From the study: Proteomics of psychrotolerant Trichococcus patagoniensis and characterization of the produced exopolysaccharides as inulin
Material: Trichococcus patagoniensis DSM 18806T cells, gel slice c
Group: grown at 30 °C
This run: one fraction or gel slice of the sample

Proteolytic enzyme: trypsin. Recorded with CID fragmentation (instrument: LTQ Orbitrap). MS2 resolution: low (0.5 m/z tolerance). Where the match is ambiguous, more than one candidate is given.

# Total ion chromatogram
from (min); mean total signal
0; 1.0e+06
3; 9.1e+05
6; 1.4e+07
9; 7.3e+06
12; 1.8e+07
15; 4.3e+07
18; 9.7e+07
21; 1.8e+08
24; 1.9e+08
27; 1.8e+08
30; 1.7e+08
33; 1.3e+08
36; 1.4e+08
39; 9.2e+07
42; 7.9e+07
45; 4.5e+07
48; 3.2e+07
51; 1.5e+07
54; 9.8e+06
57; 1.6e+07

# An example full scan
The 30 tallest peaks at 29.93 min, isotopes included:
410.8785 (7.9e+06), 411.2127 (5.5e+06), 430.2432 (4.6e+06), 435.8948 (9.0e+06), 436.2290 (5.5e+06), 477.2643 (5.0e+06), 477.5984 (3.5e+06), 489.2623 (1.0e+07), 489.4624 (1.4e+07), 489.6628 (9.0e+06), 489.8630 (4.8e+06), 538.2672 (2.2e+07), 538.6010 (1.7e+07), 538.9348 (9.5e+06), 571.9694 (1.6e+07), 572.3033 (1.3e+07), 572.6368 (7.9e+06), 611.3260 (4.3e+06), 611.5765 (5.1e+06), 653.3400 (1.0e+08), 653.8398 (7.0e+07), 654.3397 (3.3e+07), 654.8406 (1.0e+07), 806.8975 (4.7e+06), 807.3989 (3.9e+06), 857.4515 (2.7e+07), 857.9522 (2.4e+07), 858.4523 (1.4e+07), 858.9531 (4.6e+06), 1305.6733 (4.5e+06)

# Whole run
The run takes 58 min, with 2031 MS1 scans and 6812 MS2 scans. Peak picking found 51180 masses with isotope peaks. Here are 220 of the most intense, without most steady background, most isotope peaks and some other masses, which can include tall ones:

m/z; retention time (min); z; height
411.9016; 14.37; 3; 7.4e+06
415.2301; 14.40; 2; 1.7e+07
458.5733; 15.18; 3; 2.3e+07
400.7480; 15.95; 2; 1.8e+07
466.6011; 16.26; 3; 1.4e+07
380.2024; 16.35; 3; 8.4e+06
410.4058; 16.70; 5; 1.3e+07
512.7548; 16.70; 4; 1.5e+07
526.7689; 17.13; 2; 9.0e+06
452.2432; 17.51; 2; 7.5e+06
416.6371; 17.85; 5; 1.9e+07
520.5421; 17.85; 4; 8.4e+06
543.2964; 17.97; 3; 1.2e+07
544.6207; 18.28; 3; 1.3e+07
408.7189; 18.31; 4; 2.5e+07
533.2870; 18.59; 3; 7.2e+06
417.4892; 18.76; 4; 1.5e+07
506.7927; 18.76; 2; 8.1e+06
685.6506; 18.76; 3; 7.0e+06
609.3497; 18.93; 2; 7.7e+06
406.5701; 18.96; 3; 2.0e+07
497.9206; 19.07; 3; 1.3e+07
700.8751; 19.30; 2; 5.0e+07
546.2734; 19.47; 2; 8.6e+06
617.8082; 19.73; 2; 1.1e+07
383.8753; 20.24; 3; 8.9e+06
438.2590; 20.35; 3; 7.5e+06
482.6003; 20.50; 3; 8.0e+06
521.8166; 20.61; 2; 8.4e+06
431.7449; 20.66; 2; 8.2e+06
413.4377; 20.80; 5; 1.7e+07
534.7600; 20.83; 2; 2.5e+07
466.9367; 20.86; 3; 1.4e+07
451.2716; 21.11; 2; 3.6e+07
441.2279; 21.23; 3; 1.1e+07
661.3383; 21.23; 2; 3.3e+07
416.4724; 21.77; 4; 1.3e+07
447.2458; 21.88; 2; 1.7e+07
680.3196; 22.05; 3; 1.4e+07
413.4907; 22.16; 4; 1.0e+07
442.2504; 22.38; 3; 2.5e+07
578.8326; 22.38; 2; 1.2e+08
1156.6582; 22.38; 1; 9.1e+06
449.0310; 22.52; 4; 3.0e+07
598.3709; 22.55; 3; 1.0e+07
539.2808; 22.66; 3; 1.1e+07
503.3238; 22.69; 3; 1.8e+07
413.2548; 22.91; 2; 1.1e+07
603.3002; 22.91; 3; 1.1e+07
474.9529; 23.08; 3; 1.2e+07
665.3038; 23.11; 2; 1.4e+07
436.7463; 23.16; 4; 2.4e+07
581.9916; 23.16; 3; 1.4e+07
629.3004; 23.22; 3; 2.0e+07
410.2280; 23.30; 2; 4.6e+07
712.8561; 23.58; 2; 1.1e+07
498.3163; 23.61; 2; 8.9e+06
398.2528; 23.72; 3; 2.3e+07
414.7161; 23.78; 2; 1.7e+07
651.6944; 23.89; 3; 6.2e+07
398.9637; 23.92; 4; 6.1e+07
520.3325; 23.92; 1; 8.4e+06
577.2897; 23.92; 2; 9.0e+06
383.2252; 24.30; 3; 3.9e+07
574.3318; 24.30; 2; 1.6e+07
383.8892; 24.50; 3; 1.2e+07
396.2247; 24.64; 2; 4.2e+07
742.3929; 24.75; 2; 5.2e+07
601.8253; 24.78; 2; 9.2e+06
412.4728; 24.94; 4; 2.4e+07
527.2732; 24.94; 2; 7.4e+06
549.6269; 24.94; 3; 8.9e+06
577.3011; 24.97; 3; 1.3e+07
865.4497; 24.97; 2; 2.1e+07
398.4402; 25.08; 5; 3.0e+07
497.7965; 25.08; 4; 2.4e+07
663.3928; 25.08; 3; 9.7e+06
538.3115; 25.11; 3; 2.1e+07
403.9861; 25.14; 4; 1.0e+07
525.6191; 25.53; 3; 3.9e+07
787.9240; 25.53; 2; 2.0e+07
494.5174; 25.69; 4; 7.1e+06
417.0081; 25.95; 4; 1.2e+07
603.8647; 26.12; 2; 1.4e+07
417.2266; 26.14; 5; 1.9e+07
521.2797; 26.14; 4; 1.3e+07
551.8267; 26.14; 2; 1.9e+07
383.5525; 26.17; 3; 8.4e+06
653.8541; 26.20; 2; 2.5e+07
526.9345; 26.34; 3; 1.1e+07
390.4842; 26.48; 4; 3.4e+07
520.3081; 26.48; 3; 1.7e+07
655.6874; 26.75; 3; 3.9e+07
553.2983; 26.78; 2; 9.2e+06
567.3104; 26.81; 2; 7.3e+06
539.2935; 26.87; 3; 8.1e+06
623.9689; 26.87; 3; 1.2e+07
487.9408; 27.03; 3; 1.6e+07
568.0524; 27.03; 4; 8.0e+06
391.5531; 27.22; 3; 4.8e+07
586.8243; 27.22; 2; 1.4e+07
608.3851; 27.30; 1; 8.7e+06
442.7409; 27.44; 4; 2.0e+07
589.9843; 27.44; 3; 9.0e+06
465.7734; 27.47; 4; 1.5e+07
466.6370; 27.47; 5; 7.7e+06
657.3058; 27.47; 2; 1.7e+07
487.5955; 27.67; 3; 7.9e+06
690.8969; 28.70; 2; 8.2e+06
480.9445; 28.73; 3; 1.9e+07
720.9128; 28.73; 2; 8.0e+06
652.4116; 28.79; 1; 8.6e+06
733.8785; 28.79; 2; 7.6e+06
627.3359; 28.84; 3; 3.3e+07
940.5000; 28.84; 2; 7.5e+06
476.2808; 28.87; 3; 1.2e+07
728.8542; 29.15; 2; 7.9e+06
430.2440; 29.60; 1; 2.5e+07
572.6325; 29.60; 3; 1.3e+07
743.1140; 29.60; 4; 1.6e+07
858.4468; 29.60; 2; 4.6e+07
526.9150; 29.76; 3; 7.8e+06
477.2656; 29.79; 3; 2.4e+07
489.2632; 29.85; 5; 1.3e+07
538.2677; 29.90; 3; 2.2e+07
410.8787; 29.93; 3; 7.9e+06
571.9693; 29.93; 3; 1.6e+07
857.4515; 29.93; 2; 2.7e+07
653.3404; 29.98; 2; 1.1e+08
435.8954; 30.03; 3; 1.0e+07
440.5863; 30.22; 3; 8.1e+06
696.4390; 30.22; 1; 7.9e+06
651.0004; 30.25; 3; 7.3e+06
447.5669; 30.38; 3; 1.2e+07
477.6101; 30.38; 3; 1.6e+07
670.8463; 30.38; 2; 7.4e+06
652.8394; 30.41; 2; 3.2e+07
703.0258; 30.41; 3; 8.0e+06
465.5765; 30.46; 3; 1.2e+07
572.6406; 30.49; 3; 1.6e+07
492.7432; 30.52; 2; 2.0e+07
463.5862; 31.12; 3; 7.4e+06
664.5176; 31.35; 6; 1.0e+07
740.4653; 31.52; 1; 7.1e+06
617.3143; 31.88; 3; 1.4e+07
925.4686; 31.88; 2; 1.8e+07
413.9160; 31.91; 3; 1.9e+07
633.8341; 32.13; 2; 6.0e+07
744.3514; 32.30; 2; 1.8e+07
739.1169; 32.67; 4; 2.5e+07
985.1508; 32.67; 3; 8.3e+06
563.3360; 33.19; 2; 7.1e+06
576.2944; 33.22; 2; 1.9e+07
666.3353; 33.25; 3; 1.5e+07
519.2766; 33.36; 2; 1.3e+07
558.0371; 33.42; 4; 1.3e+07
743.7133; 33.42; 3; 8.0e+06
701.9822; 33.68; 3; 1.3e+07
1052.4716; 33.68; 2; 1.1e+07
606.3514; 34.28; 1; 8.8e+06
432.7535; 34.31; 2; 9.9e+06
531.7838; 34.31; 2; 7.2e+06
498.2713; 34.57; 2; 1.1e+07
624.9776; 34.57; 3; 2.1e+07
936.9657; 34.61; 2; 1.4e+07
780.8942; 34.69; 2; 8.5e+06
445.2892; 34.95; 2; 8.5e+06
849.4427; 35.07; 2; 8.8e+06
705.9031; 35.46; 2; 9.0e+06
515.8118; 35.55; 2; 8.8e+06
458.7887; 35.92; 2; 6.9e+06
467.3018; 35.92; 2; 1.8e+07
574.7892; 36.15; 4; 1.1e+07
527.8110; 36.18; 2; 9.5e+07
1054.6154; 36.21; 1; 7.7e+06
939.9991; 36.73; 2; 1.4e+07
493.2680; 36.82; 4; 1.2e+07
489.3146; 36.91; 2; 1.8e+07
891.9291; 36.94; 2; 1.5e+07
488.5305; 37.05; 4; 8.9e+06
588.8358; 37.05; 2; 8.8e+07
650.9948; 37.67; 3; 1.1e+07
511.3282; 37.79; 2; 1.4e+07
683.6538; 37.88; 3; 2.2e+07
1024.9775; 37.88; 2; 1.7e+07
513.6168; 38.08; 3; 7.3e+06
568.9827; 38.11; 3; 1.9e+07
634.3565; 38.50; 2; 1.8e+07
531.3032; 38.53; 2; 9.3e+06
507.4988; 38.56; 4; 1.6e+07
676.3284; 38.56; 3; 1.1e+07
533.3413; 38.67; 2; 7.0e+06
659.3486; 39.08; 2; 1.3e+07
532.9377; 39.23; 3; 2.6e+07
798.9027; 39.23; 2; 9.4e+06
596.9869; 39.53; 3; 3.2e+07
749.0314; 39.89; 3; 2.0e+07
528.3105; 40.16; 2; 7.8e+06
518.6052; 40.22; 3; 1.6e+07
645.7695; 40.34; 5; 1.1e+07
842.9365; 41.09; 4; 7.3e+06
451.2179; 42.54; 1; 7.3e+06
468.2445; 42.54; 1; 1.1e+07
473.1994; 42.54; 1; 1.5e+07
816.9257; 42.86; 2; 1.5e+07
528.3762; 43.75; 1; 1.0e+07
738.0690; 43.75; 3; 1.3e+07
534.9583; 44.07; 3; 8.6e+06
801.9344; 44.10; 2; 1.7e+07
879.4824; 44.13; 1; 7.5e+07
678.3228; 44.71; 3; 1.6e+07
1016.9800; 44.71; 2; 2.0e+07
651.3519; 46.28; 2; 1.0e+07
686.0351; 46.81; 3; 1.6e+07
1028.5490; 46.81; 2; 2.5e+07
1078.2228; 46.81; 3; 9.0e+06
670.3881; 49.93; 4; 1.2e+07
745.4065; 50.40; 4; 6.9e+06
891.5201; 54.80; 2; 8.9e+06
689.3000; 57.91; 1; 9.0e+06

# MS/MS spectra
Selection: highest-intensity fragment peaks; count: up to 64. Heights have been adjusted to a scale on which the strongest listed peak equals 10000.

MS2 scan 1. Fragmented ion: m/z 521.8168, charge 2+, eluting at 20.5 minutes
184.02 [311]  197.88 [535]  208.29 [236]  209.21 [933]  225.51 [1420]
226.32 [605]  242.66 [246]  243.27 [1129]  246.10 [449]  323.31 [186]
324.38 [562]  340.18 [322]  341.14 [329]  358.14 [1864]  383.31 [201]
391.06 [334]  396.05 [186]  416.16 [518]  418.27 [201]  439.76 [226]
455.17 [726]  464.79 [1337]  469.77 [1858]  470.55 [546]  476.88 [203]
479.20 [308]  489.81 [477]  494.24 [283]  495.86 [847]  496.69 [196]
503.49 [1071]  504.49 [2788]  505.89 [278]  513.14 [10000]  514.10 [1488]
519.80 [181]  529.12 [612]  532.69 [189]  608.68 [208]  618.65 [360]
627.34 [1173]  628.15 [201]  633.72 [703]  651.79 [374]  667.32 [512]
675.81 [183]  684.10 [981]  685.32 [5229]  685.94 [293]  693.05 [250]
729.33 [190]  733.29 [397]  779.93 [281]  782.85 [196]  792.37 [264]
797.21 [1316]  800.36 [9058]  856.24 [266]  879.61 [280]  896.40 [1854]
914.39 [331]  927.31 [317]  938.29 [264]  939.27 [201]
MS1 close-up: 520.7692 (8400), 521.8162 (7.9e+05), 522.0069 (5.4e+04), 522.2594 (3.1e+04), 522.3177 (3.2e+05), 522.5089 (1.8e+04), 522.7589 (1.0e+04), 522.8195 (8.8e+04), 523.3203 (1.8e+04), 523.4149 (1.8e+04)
Rank 1: NKDGVIGIVK (confidence 99%)
Protein: Large ribosomal subunit protein uL2 (rplB, A0A2T5IPC1)
Fragment ions: 246.10 (y2), 416.16 (y4), 529.12 (y5), 685.32 (y7), 800.36 (y8), 464.79 (y9 2+), 243.27 (b2), 358.14 (b3), 627.34 (b6), 684.10 (b7), 797.21 (b8), 896.40 (b9), 340.18 (b3-H2O), 628.15 (b6 isotope)

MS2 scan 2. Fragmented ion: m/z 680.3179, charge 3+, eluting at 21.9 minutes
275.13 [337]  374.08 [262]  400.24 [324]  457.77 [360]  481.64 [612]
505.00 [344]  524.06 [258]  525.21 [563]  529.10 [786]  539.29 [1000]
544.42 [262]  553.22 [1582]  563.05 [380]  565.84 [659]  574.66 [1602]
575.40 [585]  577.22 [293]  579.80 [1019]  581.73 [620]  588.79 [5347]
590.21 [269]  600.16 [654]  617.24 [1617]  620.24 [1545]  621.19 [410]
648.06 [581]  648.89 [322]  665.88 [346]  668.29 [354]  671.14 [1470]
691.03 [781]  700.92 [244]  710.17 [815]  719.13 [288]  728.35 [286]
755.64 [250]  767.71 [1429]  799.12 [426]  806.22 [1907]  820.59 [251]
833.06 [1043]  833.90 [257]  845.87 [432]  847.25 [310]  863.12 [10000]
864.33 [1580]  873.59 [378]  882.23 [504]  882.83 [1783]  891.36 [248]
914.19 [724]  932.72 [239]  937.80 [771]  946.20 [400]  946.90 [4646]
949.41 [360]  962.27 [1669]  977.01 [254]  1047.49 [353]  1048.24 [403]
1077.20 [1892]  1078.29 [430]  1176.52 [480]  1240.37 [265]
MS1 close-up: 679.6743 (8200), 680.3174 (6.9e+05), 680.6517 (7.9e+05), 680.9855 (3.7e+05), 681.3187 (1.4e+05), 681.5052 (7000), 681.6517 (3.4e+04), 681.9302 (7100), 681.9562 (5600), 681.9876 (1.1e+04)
Rank 1: AKEAEAAGADYVGDADMVQK (confidence 99%)
Protein: Large ribosomal subunit protein uL1 (rplA, A0A2T5IJB3)
Fragment ions: 275.13 (y2), 374.08 (y3), 620.24 (y5), 806.22 (y7), 863.12 (y8), 962.27 (y9), 481.64 (y9 2+), 563.05 (y10 2+), 1240.37 (y11), 755.64 (y15 2+), 529.10 (b5), 600.16 (b6), 671.14 (b7), 914.19 (b10), 457.77 (b10 2+), 1077.20 (b11), 539.29 (b11 2+), 1176.52 (b12), 588.79 (b12 2+), 617.24 (b13 2+), 767.71 (b16 2+), 833.06 (b17 2+), 882.83 (b18 2+), 946.90 (b19 2+), 579.80 (b12-H2O 2+), 710.17 (b15 2+ or b8-H2O), 621.19 (y5 isotope), 1078.29 (b11 isotope)

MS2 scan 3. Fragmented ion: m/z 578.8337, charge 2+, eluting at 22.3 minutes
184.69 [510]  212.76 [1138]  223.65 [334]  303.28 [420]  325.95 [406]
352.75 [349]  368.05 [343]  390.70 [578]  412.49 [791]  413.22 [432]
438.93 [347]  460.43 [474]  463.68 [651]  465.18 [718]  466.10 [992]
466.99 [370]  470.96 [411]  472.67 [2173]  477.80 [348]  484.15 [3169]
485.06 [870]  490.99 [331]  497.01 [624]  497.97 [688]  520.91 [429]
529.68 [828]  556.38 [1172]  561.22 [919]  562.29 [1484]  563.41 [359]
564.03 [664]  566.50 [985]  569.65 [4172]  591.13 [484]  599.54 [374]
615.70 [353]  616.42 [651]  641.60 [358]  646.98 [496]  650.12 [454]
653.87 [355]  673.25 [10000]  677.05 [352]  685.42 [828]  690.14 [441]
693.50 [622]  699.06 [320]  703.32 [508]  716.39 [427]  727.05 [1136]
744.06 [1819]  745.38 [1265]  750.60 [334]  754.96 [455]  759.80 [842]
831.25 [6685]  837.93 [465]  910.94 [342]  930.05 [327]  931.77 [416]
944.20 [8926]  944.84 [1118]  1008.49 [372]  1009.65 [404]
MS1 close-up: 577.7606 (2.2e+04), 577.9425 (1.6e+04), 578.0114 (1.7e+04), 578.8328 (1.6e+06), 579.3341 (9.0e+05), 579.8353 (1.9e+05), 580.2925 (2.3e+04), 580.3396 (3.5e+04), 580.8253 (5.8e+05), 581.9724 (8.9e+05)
Rank 1: VLLSAPAGSDVK (confidence 90%)
Protein: Glyceraldehyde-3-phosphate dehydrogenase (C8U37_105161, A0A2T5IN64)
Fragment ions: 673.25 (y7), 744.06 (y8), 831.25 (y9), 944.20 (y10), 472.67 (y10 2+), 529.68 (y11 2+), 212.76 (b2), 325.95 (b3), 413.22 (b4), 484.15 (b5), 466.10 (b5-H2O), 569.65 (parent-H2O 2+), 466.99 (b5-H2O isotope), 485.06 (b5 isotope)

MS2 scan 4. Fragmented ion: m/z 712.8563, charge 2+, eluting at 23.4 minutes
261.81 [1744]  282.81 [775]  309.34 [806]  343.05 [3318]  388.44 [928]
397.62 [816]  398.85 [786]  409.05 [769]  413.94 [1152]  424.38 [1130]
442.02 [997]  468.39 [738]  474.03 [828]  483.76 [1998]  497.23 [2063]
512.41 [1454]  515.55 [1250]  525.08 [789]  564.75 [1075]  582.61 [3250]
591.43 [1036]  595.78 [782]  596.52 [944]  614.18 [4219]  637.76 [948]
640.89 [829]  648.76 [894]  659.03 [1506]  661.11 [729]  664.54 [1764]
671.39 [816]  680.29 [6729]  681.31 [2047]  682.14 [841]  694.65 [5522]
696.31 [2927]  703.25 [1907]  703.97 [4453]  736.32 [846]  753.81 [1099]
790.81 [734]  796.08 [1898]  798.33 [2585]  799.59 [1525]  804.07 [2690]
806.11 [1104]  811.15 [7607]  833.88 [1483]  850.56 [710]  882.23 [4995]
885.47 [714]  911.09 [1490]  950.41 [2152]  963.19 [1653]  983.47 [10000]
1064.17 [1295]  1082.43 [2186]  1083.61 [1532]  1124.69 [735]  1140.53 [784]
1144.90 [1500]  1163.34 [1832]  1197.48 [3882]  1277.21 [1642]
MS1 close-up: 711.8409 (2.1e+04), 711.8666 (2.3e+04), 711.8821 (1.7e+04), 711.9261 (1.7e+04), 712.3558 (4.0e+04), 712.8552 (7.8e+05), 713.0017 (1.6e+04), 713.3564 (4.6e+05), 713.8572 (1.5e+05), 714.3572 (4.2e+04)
Rank 1: AGVDVTAGYETVSR (confidence 99%)
Protein: Phosphoribosylformylglycinamidine cyclo-ligase (purM, A0A2T5IIF6)
Fragment ions: 261.81 (y2), 811.15 (y7), 882.23 (y8), 983.47 (y9), 1082.43 (y10), 1197.48 (y11), 648.76 (y12 2+), 343.05 (b4), 442.02 (b5), 614.18 (b7), 963.19 (b10), 1064.17 (b11), 1163.34 (b12), 525.08 (b6-H2O), 413.94 (a5), 703.97 (parent-H2O 2+), 1083.61 (y10 isotope)

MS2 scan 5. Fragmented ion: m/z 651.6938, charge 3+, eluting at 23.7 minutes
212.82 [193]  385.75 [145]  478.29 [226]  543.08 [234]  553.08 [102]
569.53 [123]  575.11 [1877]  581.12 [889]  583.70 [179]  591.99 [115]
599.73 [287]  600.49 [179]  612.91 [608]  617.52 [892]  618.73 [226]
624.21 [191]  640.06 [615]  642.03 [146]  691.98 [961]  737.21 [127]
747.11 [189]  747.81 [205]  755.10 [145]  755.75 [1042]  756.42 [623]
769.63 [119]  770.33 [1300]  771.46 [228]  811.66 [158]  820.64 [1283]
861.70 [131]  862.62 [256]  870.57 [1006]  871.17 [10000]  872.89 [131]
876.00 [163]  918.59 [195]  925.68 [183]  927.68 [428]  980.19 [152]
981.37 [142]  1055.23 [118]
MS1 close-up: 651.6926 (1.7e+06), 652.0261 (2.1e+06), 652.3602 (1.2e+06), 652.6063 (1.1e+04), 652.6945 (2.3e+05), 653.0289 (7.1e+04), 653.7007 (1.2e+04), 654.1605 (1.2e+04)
Rank 1: VLTEQALNEGKPANIVEK (confidence 99%)
Protein: Elongation factor Ts (tsf, A0A2T5IK99)
Fragment ions: 770.33 (y7), 478.29 (y9 2+), 599.73 (y11 2+), 691.98 (y13 2+), 755.75 (y14 2+), 820.64 (y15 2+), 871.17 (y16 2+), 581.12 (y16 3+), 927.68 (y17 2+), 575.11 (y16-H2O 3+), 771.46 (y7 isotope)

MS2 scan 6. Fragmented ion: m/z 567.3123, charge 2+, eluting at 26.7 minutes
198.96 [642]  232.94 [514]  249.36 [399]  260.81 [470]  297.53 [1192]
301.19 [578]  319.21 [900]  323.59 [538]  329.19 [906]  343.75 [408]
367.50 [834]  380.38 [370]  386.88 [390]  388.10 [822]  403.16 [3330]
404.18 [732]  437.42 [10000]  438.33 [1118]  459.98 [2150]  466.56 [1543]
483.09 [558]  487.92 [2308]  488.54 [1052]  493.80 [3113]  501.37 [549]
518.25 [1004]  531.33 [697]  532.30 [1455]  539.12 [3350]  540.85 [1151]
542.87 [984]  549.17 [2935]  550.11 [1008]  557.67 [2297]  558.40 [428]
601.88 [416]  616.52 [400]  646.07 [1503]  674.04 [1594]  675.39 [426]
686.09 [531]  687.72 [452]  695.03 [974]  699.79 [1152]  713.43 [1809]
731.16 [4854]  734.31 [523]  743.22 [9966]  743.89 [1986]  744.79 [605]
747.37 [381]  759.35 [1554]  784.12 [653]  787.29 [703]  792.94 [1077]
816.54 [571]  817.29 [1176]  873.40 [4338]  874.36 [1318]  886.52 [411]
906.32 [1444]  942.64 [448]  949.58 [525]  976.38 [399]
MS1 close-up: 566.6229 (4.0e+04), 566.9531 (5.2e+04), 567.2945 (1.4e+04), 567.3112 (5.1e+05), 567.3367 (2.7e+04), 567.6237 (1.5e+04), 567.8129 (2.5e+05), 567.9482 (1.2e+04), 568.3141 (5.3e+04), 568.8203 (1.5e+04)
Rank 1: FLGGIKDMPR (confidence 99%)
Protein: Small ribosomal subunit protein uS2 (rpsB, A0A2T5IKB4)
Fragment ions: 403.16 (y3), 518.25 (y4), 646.07 (y5), 323.59 (y5 2+), 759.35 (y6), 873.40 (y8), 437.42 (y8 2+), 493.80 (y9 2+), 731.16 (b7), 232.94 (a2), 404.18 (y3 isotope), 874.36 (y8 isotope)

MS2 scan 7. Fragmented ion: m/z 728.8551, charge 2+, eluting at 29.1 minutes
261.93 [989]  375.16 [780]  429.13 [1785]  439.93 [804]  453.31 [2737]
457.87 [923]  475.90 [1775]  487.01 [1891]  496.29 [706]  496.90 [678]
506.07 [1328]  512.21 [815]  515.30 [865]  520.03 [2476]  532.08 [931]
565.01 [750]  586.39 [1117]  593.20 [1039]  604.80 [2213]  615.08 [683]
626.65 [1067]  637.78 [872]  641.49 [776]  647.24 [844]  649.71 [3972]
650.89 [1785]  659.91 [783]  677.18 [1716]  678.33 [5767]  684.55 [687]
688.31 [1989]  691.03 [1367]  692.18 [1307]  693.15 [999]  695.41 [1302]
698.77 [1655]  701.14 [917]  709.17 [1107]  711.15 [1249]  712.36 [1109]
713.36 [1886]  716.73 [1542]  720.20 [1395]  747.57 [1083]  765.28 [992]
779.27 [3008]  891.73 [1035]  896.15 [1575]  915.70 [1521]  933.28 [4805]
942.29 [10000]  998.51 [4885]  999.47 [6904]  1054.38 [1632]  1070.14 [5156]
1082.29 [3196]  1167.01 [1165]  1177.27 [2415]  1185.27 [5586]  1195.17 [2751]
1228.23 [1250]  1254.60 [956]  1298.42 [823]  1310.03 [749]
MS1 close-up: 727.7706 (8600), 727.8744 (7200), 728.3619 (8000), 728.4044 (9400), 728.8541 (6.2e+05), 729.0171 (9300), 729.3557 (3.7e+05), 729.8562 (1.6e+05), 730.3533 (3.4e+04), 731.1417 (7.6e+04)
Rank 1: SAIDAGYSSVMIDK (confidence 99%)
Protein: Fructose-bisphosphate aldolase (C8U37_11733, A0A2T5IF45)
Fragment ions: 261.93 (y2), 375.16 (y3), 506.07 (y4), 779.27 (y7), 942.29 (y8), 999.47 (y9), 1070.14 (y10), 1185.27 (y11), 593.20 (y11 2+), 1298.42 (y12), 649.71 (y12 2+), 457.87 (b5), 515.30 (b6), 678.33 (b7), 765.28 (b8), 1082.29 (b11), 439.93 (b5-H2O), 496.90 (b6-H2O), 659.91 (b7-H2O), 933.28 (b10-H2O), 1177.27 (b12-H2O), 487.01 (a6)

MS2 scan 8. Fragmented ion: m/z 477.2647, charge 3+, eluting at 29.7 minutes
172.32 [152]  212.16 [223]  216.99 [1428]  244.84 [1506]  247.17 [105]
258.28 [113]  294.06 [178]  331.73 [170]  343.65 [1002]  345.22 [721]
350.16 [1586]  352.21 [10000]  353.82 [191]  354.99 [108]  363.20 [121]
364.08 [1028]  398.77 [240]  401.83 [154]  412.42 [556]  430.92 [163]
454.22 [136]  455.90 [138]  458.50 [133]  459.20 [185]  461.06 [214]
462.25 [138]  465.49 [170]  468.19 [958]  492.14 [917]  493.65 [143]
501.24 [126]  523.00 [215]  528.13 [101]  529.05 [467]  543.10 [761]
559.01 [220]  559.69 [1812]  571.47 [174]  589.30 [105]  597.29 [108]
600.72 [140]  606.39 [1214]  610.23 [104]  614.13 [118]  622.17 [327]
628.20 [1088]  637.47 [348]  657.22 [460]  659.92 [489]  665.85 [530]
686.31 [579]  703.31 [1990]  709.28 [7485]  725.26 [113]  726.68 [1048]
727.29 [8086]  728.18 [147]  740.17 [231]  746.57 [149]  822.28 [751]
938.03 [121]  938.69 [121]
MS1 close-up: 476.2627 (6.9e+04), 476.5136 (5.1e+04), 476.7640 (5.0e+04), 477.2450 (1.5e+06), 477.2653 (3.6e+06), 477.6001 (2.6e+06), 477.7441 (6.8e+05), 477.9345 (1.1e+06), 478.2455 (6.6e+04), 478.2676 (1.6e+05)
Rank 1: VGVKEDVPNFGLR (confidence 99%)
Protein: Amino acid ABC transporter substrate-binding protein (PAAT family) (C8U37_11425, A0A2T5IHG3)
Fragment ions: 345.22 (y3), 492.14 (y4), 606.39 (y5), 703.31 (y6), 352.21 (y6 2+), 637.47 (y11 2+), 665.85 (y12 2+), 727.29 (b7), 364.08 (b7 2+), 543.10 (b10 2+), 686.31 (y6-NH3), 709.28 (b7-H2O), 628.20 (b6 or b12 2+), 728.18 (b7 isotope)

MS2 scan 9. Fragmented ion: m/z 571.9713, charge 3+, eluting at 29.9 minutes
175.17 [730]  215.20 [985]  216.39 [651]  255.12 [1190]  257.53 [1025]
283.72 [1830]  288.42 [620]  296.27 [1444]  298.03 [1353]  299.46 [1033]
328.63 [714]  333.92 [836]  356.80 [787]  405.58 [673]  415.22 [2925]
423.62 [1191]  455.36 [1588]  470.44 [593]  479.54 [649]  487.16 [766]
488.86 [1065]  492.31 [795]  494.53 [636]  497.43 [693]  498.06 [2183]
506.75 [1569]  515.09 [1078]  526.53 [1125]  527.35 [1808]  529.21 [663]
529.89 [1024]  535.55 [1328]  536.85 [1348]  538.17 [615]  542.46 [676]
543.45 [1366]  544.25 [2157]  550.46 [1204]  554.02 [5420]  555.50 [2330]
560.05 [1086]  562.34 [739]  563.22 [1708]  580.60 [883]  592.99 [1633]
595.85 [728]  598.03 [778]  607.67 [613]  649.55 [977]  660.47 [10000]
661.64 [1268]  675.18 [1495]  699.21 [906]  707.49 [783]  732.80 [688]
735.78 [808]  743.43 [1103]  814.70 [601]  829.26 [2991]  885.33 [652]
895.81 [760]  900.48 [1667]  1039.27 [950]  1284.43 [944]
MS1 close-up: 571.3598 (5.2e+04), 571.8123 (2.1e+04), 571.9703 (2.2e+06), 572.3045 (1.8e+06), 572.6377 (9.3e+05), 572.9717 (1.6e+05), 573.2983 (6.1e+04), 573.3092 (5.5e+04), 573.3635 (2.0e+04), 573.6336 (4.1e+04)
Rank 1: IAVLTSGGDAPGMNAAIR (confidence 99%)
Protein: ATP-dependent 6-phosphofructokinase (pfkA, A0A2T5ILH8)
Fragment ions: 175.17 (y1), 544.25 (y5), 675.18 (y6), 829.26 (y8), 415.22 (y8 2+), 900.48 (y9), 536.85 (y11 2+), 498.06 (b5), 699.21 (b8), 885.33 (b10), 1039.27 (b12), 1284.43 (b14)

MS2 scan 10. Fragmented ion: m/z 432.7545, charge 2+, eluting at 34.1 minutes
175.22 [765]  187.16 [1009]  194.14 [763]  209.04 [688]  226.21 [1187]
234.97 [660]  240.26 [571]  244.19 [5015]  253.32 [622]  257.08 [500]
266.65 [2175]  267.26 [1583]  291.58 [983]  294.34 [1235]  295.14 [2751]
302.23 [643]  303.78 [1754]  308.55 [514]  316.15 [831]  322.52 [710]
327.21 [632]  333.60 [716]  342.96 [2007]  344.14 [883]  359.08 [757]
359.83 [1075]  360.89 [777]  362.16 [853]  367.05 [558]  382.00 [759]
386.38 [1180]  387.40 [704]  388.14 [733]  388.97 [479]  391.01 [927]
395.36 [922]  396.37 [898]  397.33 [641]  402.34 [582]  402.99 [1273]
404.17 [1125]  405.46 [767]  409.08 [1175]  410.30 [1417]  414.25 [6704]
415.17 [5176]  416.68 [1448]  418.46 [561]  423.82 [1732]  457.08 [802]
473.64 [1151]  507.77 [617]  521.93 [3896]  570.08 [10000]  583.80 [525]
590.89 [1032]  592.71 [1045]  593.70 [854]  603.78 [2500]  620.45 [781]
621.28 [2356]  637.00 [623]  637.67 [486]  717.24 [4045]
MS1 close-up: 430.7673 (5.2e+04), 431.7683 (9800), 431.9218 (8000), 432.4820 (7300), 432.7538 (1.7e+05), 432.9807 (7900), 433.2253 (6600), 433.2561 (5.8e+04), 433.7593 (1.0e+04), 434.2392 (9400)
Rank 1: FFNIVPK (confidence 95%)
Protein: L-rhamnulose 1-phosphate aldolase (C8U37_110109, A0A2T5IK56)
Fragment ions: 244.19 (y2), 342.96 (y3), 570.08 (y5), 717.24 (y6), 295.14 (b2), 409.08 (b3), 521.93 (b4), 621.28 (b5), 391.01 (b3-H2O), 423.82 (parent-H2O 2+)

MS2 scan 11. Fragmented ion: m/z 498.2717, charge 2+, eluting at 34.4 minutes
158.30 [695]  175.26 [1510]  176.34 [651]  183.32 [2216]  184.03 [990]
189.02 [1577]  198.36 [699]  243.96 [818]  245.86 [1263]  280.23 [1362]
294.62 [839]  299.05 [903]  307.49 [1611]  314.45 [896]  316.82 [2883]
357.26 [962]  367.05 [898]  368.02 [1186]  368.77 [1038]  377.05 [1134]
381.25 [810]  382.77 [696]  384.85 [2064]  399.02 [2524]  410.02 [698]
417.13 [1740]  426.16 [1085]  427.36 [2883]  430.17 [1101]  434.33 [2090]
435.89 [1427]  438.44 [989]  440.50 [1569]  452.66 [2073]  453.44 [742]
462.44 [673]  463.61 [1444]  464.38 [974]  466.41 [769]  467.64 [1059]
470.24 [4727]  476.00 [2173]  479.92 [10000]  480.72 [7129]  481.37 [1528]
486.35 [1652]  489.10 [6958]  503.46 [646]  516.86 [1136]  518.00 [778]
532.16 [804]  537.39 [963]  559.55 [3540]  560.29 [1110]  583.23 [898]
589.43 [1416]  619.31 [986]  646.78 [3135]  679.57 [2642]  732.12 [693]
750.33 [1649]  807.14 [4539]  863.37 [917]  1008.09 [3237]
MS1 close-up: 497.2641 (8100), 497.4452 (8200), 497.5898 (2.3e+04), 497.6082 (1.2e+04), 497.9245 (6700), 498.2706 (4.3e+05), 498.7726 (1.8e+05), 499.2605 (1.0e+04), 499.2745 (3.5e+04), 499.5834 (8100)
Rank 1: TSGAFIMLR (confidence 98%)
Protein: Phosphate acetyltransferase (C8U37_12332, A0A2T5IBR3)
Fragment ions: 175.26 (y1), 532.16 (y4), 750.33 (y6), 807.14 (y7), 189.02 (b2), 245.86 (b3), 299.05 (b4-H2O), 489.10 (parent-H2O 2+)

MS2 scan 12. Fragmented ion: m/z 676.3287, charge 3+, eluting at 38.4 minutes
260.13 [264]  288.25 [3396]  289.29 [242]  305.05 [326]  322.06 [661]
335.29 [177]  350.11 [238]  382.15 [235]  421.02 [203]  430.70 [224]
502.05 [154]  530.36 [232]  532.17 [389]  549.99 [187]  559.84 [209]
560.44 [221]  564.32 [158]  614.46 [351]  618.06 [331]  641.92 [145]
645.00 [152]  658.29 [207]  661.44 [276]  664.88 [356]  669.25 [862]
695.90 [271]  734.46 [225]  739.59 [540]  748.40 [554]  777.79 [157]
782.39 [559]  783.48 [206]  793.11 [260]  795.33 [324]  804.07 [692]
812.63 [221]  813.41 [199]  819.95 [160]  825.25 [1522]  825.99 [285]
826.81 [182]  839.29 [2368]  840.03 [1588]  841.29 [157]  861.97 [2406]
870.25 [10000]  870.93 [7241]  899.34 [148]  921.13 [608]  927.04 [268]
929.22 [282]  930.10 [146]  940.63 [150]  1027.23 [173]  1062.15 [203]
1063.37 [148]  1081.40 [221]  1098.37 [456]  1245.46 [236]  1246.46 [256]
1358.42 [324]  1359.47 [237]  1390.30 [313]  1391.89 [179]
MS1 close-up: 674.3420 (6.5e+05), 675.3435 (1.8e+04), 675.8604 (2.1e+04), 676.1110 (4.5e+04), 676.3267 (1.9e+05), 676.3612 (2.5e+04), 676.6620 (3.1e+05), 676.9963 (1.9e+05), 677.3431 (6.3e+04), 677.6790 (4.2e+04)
Rank 1: WYAEKDYAAFLHEDLR (confidence 99%)
Protein: Small ribosomal subunit protein uS3 (rpsC, A0A2T5IP89)
Fragment ions: 288.25 (y2), 669.25 (y5), 782.39 (y6), 929.22 (y7), 839.29 (y14 2+), 921.13 (y15 2+), 350.11 (b2), 421.02 (b3), 793.11 (b6), 1098.37 (b9), 1245.46 (b10), 1358.42 (b11), 748.40 (b12 2+), 870.25 (b14 2+), 927.04 (b15 2+), 1081.40 (b9-NH3), 322.06 (a2), 783.48 (y6 isotope), 930.10 (y7 isotope), 1359.47 (b11 isotope)

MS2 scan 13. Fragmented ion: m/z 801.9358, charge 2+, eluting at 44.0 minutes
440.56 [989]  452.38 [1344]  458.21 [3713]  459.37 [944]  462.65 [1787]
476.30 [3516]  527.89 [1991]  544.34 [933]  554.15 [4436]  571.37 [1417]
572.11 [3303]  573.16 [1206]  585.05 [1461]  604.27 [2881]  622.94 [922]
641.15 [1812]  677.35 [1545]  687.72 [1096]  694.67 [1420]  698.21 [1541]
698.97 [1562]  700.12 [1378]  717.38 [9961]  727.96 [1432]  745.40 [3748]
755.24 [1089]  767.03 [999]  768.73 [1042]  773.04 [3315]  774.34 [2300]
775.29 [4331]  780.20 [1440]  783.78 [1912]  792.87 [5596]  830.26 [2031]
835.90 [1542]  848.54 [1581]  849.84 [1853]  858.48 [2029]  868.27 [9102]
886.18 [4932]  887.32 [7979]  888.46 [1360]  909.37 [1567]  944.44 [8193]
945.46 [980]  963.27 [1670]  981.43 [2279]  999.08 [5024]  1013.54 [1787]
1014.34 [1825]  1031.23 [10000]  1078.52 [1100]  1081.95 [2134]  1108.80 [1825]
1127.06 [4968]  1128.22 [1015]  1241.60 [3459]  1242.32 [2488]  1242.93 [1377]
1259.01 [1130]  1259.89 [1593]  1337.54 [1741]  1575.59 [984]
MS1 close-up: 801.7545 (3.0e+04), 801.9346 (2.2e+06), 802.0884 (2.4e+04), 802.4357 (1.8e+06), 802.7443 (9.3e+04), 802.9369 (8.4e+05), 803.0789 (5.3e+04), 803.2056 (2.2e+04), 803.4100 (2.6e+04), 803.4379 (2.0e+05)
Rank 1: ITEDLSGGILQDLTK (confidence 99%)
Protein: PTS system IID component (Man family) (C8U37_10883, A0A2T5IL09)
Fragment ions: 476.30 (y4), 604.27 (y5), 717.38 (y6), 830.26 (y7), 887.32 (y8), 944.44 (y9), 1031.23 (y10), 694.67 (y13 2+), 745.40 (y14 2+), 572.11 (b5), 773.04 (b8), 886.18 (b9), 1242.32 (b12), 1014.34 (y10-NH3), 554.15 (b5-H2O), 641.15 (b6-H2O), 698.21 (b7-H2O), 755.24 (b8-H2O), 868.27 (b9-H2O), 981.43 (b10-H2O), 1337.54 (b13-H2O), 792.87 (parent-H2O 2+), 573.16 (b5 isotope), 888.46 (y8 isotope), 945.46 (y9 isotope)

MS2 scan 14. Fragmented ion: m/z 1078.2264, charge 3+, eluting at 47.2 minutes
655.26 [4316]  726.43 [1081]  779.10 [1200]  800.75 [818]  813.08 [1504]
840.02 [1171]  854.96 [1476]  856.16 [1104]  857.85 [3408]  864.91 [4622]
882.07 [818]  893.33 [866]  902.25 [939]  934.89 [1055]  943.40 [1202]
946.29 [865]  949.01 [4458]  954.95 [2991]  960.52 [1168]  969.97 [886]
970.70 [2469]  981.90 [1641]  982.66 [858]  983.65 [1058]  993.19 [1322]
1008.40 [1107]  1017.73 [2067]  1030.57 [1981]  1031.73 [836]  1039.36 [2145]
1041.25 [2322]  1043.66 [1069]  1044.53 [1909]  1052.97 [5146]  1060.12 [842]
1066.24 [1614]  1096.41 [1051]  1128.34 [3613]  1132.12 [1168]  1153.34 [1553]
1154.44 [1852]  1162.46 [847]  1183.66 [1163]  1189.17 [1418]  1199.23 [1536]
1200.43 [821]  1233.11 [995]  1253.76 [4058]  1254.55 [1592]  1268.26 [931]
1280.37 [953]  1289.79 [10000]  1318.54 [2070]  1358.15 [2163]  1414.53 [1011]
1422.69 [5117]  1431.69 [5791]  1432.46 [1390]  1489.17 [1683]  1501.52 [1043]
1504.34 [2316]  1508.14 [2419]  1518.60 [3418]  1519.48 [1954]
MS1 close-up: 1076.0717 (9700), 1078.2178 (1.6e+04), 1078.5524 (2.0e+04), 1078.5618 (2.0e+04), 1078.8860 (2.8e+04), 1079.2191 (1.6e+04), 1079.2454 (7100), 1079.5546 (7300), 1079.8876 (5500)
Rank 1: AALDPESELLNDHLPIGTFASADEAPAVAVAK (confidence 99%)
Protein: Carbon starvation protein CstA (C8U37_12813, A0A2T5I9I1)
Fragment ions: 655.26 (y7), 726.43 (y8), 1041.25 (y11), 1128.34 (y12), 857.85 (y18 2+), 1154.44 (y23 2+), 1318.54 (y26 2+), 1431.69 (y28 2+), 954.95 (y28 3+), 1489.17 (y29 2+), 813.08 (b8), 1039.36 (b10), 1153.34 (b11), 1268.26 (b12), 1518.60 (b14), 864.91 (b16 2+), 893.33 (b17 2+), 1017.73 (b19 2+), 1052.97 (b20 2+), 1096.41 (b21 2+), 1132.12 (b22 2+), 1253.76 (b24 2+), 1289.79 (b25 2+), 1508.14 (b30 2+), 1501.52 (b14-NH3), 1519.48 (b14 isotope)

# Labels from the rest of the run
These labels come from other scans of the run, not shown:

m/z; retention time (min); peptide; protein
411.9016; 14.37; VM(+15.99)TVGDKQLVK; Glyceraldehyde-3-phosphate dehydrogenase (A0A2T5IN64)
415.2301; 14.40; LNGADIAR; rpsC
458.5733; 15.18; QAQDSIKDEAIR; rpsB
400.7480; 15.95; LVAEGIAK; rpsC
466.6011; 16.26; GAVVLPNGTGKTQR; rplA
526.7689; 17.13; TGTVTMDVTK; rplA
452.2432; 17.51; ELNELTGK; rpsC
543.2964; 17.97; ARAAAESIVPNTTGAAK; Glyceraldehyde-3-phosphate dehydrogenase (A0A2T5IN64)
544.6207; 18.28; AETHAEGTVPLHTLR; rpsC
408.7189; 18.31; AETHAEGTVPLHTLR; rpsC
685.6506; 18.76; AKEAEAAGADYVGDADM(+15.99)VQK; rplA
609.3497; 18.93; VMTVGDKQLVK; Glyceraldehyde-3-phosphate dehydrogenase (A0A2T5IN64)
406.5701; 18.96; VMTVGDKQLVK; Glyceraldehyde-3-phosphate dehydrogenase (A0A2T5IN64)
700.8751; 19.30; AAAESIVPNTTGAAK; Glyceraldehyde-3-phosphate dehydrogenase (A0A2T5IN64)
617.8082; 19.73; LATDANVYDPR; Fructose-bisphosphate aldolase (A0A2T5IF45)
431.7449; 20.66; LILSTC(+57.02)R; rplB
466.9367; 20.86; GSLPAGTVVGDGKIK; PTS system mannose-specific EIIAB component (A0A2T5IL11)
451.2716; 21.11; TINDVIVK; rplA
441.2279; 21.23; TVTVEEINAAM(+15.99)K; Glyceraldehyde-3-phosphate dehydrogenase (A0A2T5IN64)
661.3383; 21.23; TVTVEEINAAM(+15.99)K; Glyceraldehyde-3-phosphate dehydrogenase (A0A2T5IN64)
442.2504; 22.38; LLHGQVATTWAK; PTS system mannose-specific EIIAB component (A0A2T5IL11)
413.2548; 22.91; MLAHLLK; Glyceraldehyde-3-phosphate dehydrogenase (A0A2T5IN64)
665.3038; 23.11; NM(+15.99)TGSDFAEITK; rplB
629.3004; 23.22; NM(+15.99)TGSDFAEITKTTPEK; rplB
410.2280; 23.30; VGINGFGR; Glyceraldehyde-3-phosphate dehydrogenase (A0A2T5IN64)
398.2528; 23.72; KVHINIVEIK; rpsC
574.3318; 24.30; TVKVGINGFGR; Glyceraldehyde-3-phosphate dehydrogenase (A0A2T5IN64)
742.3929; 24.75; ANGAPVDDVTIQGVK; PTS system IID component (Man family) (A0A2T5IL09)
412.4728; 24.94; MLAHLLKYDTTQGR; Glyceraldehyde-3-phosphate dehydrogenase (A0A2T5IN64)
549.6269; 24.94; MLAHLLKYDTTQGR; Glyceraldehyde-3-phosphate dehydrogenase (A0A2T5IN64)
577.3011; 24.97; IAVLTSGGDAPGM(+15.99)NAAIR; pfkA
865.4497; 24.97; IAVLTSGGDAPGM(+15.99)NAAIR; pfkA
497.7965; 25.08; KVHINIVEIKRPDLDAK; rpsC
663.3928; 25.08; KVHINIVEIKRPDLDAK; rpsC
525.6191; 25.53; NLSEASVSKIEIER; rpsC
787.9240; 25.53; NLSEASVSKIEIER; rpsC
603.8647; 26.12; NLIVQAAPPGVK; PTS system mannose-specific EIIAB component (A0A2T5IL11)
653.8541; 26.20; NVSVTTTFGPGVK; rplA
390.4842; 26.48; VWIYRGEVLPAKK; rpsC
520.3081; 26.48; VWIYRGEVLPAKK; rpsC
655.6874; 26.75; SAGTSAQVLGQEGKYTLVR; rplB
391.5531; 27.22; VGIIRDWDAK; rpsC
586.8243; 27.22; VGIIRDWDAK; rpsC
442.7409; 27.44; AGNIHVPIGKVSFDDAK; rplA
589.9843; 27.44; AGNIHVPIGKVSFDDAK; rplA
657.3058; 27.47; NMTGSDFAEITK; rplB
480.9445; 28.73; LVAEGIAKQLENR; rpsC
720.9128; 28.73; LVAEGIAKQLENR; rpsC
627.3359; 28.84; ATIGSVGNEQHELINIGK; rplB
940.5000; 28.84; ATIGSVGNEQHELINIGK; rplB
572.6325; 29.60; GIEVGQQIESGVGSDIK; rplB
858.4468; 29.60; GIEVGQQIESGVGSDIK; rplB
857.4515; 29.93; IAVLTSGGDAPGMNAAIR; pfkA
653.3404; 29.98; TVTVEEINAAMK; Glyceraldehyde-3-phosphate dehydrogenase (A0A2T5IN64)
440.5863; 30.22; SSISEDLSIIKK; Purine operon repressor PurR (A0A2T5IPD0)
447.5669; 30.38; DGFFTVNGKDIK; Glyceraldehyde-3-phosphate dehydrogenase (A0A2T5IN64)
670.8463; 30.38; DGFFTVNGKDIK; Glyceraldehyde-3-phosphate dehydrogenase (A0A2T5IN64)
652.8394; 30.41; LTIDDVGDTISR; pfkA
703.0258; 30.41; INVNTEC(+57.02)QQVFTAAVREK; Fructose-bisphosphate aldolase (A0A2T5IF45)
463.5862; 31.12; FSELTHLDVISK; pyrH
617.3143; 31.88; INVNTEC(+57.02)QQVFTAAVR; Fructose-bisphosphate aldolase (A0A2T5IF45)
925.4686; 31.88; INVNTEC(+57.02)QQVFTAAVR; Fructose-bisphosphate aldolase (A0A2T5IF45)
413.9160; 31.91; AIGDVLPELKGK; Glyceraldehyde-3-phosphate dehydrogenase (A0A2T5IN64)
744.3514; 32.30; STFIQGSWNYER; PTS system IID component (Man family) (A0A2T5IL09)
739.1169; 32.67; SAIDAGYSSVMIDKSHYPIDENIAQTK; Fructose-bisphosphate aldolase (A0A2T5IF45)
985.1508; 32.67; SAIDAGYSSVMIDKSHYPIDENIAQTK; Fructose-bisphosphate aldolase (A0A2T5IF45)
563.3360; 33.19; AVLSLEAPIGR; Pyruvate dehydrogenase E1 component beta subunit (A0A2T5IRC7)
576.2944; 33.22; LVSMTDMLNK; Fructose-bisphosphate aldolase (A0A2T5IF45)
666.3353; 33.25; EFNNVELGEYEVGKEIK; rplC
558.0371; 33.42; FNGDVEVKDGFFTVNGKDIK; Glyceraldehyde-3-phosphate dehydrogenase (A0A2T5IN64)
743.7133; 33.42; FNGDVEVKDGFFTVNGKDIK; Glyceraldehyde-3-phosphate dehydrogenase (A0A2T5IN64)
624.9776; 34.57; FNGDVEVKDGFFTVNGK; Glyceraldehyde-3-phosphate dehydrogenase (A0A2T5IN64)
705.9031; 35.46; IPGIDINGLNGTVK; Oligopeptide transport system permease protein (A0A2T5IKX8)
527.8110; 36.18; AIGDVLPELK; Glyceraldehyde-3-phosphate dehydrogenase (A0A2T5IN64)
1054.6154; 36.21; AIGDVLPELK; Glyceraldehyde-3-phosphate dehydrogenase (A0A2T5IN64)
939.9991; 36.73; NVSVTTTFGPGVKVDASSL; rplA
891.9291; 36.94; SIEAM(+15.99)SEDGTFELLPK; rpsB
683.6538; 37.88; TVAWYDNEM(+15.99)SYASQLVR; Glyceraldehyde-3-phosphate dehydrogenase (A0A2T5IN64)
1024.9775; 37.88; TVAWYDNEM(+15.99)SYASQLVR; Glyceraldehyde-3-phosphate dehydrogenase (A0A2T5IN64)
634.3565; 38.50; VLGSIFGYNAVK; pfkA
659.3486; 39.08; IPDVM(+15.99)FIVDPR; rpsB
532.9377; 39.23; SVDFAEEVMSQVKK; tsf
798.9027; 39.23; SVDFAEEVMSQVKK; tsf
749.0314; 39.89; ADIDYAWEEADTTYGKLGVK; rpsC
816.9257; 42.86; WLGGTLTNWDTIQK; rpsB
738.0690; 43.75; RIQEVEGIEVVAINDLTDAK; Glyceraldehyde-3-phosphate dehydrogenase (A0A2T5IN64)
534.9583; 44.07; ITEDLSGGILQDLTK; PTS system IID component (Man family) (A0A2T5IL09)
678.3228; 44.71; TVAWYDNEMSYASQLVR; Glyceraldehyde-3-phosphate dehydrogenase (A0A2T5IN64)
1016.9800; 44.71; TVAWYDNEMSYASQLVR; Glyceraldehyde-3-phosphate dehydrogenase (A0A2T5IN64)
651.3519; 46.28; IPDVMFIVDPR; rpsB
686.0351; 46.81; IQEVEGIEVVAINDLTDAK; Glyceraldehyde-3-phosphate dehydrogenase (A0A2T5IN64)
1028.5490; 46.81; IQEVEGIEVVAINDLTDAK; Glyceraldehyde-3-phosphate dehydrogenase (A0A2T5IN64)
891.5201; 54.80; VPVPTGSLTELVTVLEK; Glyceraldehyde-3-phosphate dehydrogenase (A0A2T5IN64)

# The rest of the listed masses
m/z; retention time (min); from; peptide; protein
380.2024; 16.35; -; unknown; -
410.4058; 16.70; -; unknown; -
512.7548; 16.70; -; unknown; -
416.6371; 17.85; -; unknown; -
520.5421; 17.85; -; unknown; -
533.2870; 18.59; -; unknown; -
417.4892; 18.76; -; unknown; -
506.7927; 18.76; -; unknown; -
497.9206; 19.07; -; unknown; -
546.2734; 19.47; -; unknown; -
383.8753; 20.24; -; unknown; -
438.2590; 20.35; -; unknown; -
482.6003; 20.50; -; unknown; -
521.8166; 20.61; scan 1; NKDGVIGIVK; rplB
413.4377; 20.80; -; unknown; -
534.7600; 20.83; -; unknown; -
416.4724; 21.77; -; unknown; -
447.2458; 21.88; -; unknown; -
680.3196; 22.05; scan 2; AKEAEAAGADYVGDADMVQK; rplA
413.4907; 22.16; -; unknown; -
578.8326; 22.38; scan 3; VLLSAPAGSDVK; Glyceraldehyde-3-phosphate dehydrogenase (A0A2T5IN64)
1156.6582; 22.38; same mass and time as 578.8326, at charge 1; VLLSAPAGSDVK; Glyceraldehyde-3-phosphate dehydrogenase (A0A2T5IN64)
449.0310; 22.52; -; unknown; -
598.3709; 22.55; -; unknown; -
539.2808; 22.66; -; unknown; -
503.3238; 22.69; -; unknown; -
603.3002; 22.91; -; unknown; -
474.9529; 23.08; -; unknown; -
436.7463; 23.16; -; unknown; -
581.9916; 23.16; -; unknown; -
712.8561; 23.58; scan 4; AGVDVTAGYETVSR; purM
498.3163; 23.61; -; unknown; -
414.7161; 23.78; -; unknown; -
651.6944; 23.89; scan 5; VLTEQALNEGKPANIVEK; tsf
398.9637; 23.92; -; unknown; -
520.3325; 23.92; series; probably a PEG-type polymer or detergent, in a series 44.026 Da apart in neutral mass; -
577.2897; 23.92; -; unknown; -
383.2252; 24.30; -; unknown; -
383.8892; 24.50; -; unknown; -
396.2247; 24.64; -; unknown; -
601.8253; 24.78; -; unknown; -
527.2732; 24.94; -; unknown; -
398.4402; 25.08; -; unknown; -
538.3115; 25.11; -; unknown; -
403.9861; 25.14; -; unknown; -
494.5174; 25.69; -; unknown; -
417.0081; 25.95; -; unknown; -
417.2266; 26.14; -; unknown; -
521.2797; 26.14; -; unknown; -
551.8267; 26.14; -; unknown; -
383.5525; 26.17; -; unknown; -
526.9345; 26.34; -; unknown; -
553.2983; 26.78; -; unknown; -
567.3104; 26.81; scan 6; FLGGIKDMPR; rpsB
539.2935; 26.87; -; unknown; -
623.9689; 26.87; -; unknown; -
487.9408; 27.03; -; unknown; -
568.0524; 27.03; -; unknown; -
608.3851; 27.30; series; probably a PEG-type polymer or detergent, in a series 44.026 Da apart in neutral mass; -
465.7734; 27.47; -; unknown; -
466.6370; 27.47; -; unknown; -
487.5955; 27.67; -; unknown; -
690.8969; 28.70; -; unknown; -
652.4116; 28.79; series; probably a PEG-type polymer or detergent, in a series 44.026 Da apart in neutral mass; -
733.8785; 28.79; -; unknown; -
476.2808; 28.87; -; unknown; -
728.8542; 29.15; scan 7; SAIDAGYSSVMIDK; Fructose-bisphosphate aldolase (A0A2T5IF45)
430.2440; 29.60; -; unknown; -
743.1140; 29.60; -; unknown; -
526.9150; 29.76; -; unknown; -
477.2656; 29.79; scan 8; VGVKEDVPNFGLR; Amino acid ABC transporter substrate-binding protein (PAAT family) (A0A2T5IHG3)
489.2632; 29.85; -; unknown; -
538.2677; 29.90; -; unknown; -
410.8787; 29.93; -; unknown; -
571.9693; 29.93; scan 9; IAVLTSGGDAPGMNAAIR; pfkA
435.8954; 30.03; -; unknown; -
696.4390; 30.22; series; probably a PEG-type polymer or detergent, in a series 44.026 Da apart in neutral mass; -
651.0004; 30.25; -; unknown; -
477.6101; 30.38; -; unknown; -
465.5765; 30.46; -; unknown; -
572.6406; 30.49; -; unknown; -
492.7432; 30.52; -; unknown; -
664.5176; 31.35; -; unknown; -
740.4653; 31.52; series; probably a PEG-type polymer or detergent, in a series 44.026 Da apart in neutral mass; -
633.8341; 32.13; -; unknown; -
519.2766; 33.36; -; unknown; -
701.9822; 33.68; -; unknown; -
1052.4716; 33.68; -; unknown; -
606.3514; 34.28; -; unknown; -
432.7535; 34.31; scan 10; FFNIVPK; L-rhamnulose 1-phosphate aldolase (A0A2T5IK56)
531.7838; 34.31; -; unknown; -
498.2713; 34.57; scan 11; TSGAFIMLR; Phosphate acetyltransferase (A0A2T5IBR3)
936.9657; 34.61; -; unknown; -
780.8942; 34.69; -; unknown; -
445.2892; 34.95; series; probably a PEG-type polymer or detergent, in a series 44.026 Da apart in neutral mass; -
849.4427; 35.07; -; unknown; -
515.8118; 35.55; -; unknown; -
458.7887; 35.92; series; probably a PEG-type polymer or detergent, in a series 44.026 Da apart in neutral mass; -
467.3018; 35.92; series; probably a PEG-type polymer or detergent, in a series 44.026 Da apart in neutral mass; -
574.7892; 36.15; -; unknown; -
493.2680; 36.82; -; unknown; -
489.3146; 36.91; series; probably a PEG-type polymer or detergent, in a series 44.026 Da apart in neutral mass; -
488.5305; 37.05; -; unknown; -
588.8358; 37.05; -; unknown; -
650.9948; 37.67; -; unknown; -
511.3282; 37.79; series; probably a PEG-type polymer or detergent, in a series 44.026 Da apart in neutral mass; -
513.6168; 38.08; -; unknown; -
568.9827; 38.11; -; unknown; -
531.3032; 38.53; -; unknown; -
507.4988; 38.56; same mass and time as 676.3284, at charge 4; WYAEKDYAAFLHEDLR; rpsC
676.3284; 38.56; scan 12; WYAEKDYAAFLHEDLR; rpsC
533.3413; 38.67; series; probably a PEG-type polymer or detergent, in a series 44.026 Da apart in neutral mass; -
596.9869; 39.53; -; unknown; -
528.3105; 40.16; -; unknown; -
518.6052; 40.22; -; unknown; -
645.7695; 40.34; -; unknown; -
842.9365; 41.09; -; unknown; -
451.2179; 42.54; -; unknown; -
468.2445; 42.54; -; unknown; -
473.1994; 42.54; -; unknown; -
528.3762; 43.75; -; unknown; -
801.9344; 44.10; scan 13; ITEDLSGGILQDLTK; PTS system IID component (Man family) (A0A2T5IL09)
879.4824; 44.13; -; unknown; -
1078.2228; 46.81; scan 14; AALDPESELLNDHLPIGTFASADEAPAVAVAK; Carbon starvation protein CstA (A0A2T5I9I1)
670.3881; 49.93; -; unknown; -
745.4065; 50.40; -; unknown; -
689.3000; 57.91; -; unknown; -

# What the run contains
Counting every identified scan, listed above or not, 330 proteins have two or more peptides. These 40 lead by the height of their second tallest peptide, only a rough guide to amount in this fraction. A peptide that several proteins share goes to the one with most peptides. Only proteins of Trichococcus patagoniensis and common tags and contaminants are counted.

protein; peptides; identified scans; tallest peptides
Glyceraldehyde-3-phosphate dehydrogenase (C8U37_105161, A0A2T5IN64); 32; 97; 1.2e+08 1.1e+08 9.5e+07
Large ribosomal subunit protein uL2 (rplB, A0A2T5IPC1); 30; 52; 4.6e+07 3.9e+07 3.3e+07
ATP-dependent 6-phosphofructokinase (pfkA, A0A2T5ILH8); 28; 42; 3.2e+07 2.7e+07 1.8e+07
Large ribosomal subunit protein uL1 (rplA, A0A2T5IJB3); 30; 56; 3.6e+07 2.5e+07 1.4e+07
Small ribosomal subunit protein uS3 (rpsC, A0A2T5IP89); 29; 49; 3.9e+07 2.3e+07 2.0e+07
Small ribosomal subunit protein uS2 (rpsB, A0A2T5IKB4); 23; 44; 3.0e+07 2.3e+07 1.5e+07
Fructose-bisphosphate aldolase (C8U37_11733, A0A2T5IF45); 28; 46; 1.9e+07 1.8e+07 1.1e+07
PTS system IID component (Man family) (C8U37_10883, A0A2T5IL09); 10; 27; 5.2e+07 1.8e+07 1.7e+07
PTS system mannose-specific EIIAB component (C8U37_10881, A0A2T5IL11); 23; 46; 2.5e+07 1.4e+07 1.4e+07
Elongation factor Ts (tsf, A0A2T5IK99); 30; 62; 6.2e+07 9.4e+06 5.2e+06
Large ribosomal subunit protein uL3 (rplC, A0A2T5IPA3); 21; 31; 1.5e+07 6.6e+06 5.2e+06
Phosphate acetyltransferase (C8U37_12332, A0A2T5IBR3); 17; 26; 1.1e+07 5.4e+06 3.4e+06
Purine operon repressor PurR (C8U37_10353, A0A2T5IPD0); 16; 23; 8.1e+06 5.2e+06 2.8e+06
Ribose-phosphate pyrophosphokinase (prs, A0A2T5IPA8); 14; 21; 6.6e+06 5.1e+06 3.6e+06
Carbon starvation protein CstA (C8U37_12813, A0A2T5I9I1); 5; 15; 9.0e+06 5.0e+06 1.2e+06
Triosephosphate isomerase (tpiA, A0A2T5IN60); 18; 30; 4.9e+06 4.9e+06 4.7e+06
Phosphoribosylaminoimidazole-succinocarboxamide synthase (purC, A0A2T5IIL1); 21; 28; 6.3e+06 4.9e+06 2.1e+06
Phosphoribosylformylglycinamidine cyclo-ligase (purM, A0A2T5IIF6); 17; 26; 1.1e+07 4.8e+06 3.8e+06
Oligopeptide transport system permease protein (C8U37_10836, A0A2T5IKX8); 10; 18; 9.0e+06 3.7e+06 3.1e+06
Formate acetyltransferase (C8U37_10827, A0A2T5IKY9); 25; 41; 3.8e+06 3.6e+06 2.1e+06
GMP reductase (guaC, A0A2T5IK28); 22; 35; 6.2e+06 3.6e+06 2.0e+06
Elongation factor Tu (tuf, A0A2T5IP87); 18; 24; 3.8e+06 3.6e+06 3.2e+06
Uridylate kinase (pyrH, A0A2T5IKA7); 9; 11; 7.4e+06 3.3e+06 6.2e+05
Amino acid ABC transporter substrate-binding protein (PAAT family) (C8U37_11425, A0A2T5IHG3); 15; 18; 2.4e+07 3.2e+06 2.7e+06
Small ribosomal subunit protein uS4 (rpsD, A0A2T5IR70); 19; 23; 4.6e+06 3.1e+06 2.9e+06
Phosphate ABC transporter ATP-binding protein (PhoT family) (C8U37_106145, A0A2T5IMF4); 10; 12; 5.2e+06 3.1e+06 9.5e+05
GTPase Era (era, A0A2T5IKB9); 5; 6; 3.4e+06 3.0e+06 1.7e+06
3-oxoacyl-[acyl-carrier-protein] reductase (C8U37_10975, A0A2T5IKF3); 14; 18; 4.6e+06 2.9e+06 2.8e+06
Glycosyl transferase family 1 (C8U37_10243, A0A2T5IQ76); 16; 18; 5.9e+06 2.8e+06 2.5e+06
Aminotransferase (C8U37_10782, A0A2T5ILL0); 9; 11; 5.2e+06 2.8e+06 2.1e+06
DNA-directed RNA polymerase subunit alpha (rpoA, A0A2T5IP77); 11; 17; 3.9e+06 2.7e+06 1.6e+06
Amino acid ABC transporter substrate-binding protein (PAAT family) (C8U37_11459, A0A2T5IHJ0); 11; 19; 6.2e+06 2.5e+06 1.0e+06
Iron-regulated ABC transporter ATPase subunit SufC (C8U37_1126, A0A2T5IIU6); 15; 31; 4.0e+06 2.4e+06 1.4e+06
Helix-turn-helix protein (C8U37_104135, A0A2T5INV2); 18; 24; 5.9e+06 2.4e+06 2.0e+06
Phosphoribosylformylglycinamidine synthase subunit PurQ (purQ, A0A2T5IIG9); 7; 9; 4.8e+06 2.4e+06 1.8e+06
Glycine--tRNA ligase alpha subunit (glyQ, A0A2T5IKB3); 8; 8; 2.7e+06 2.2e+06 7.9e+05
GDP-L-fucose synthase (fcl, A0A2T5IQ35); 15; 19; 2.6e+06 2.1e+06 1.7e+06
Malonyl CoA-acyl carrier protein transacylase (C8U37_10976, A0A2T5IKG3); 14; 18; 2.6e+06 2.1e+06 5.7e+05
Keratin, type II cytoskeletal 1 (KRT1, P04264, Homo sapiens), a common contaminant; 19; 22; 4.4e+06 2.0e+06 1.8e+06
L-lactate dehydrogenase (ldh, A0A2T5IPC0); 13; 15; 3.4e+06 2.0e+06 1.5e+06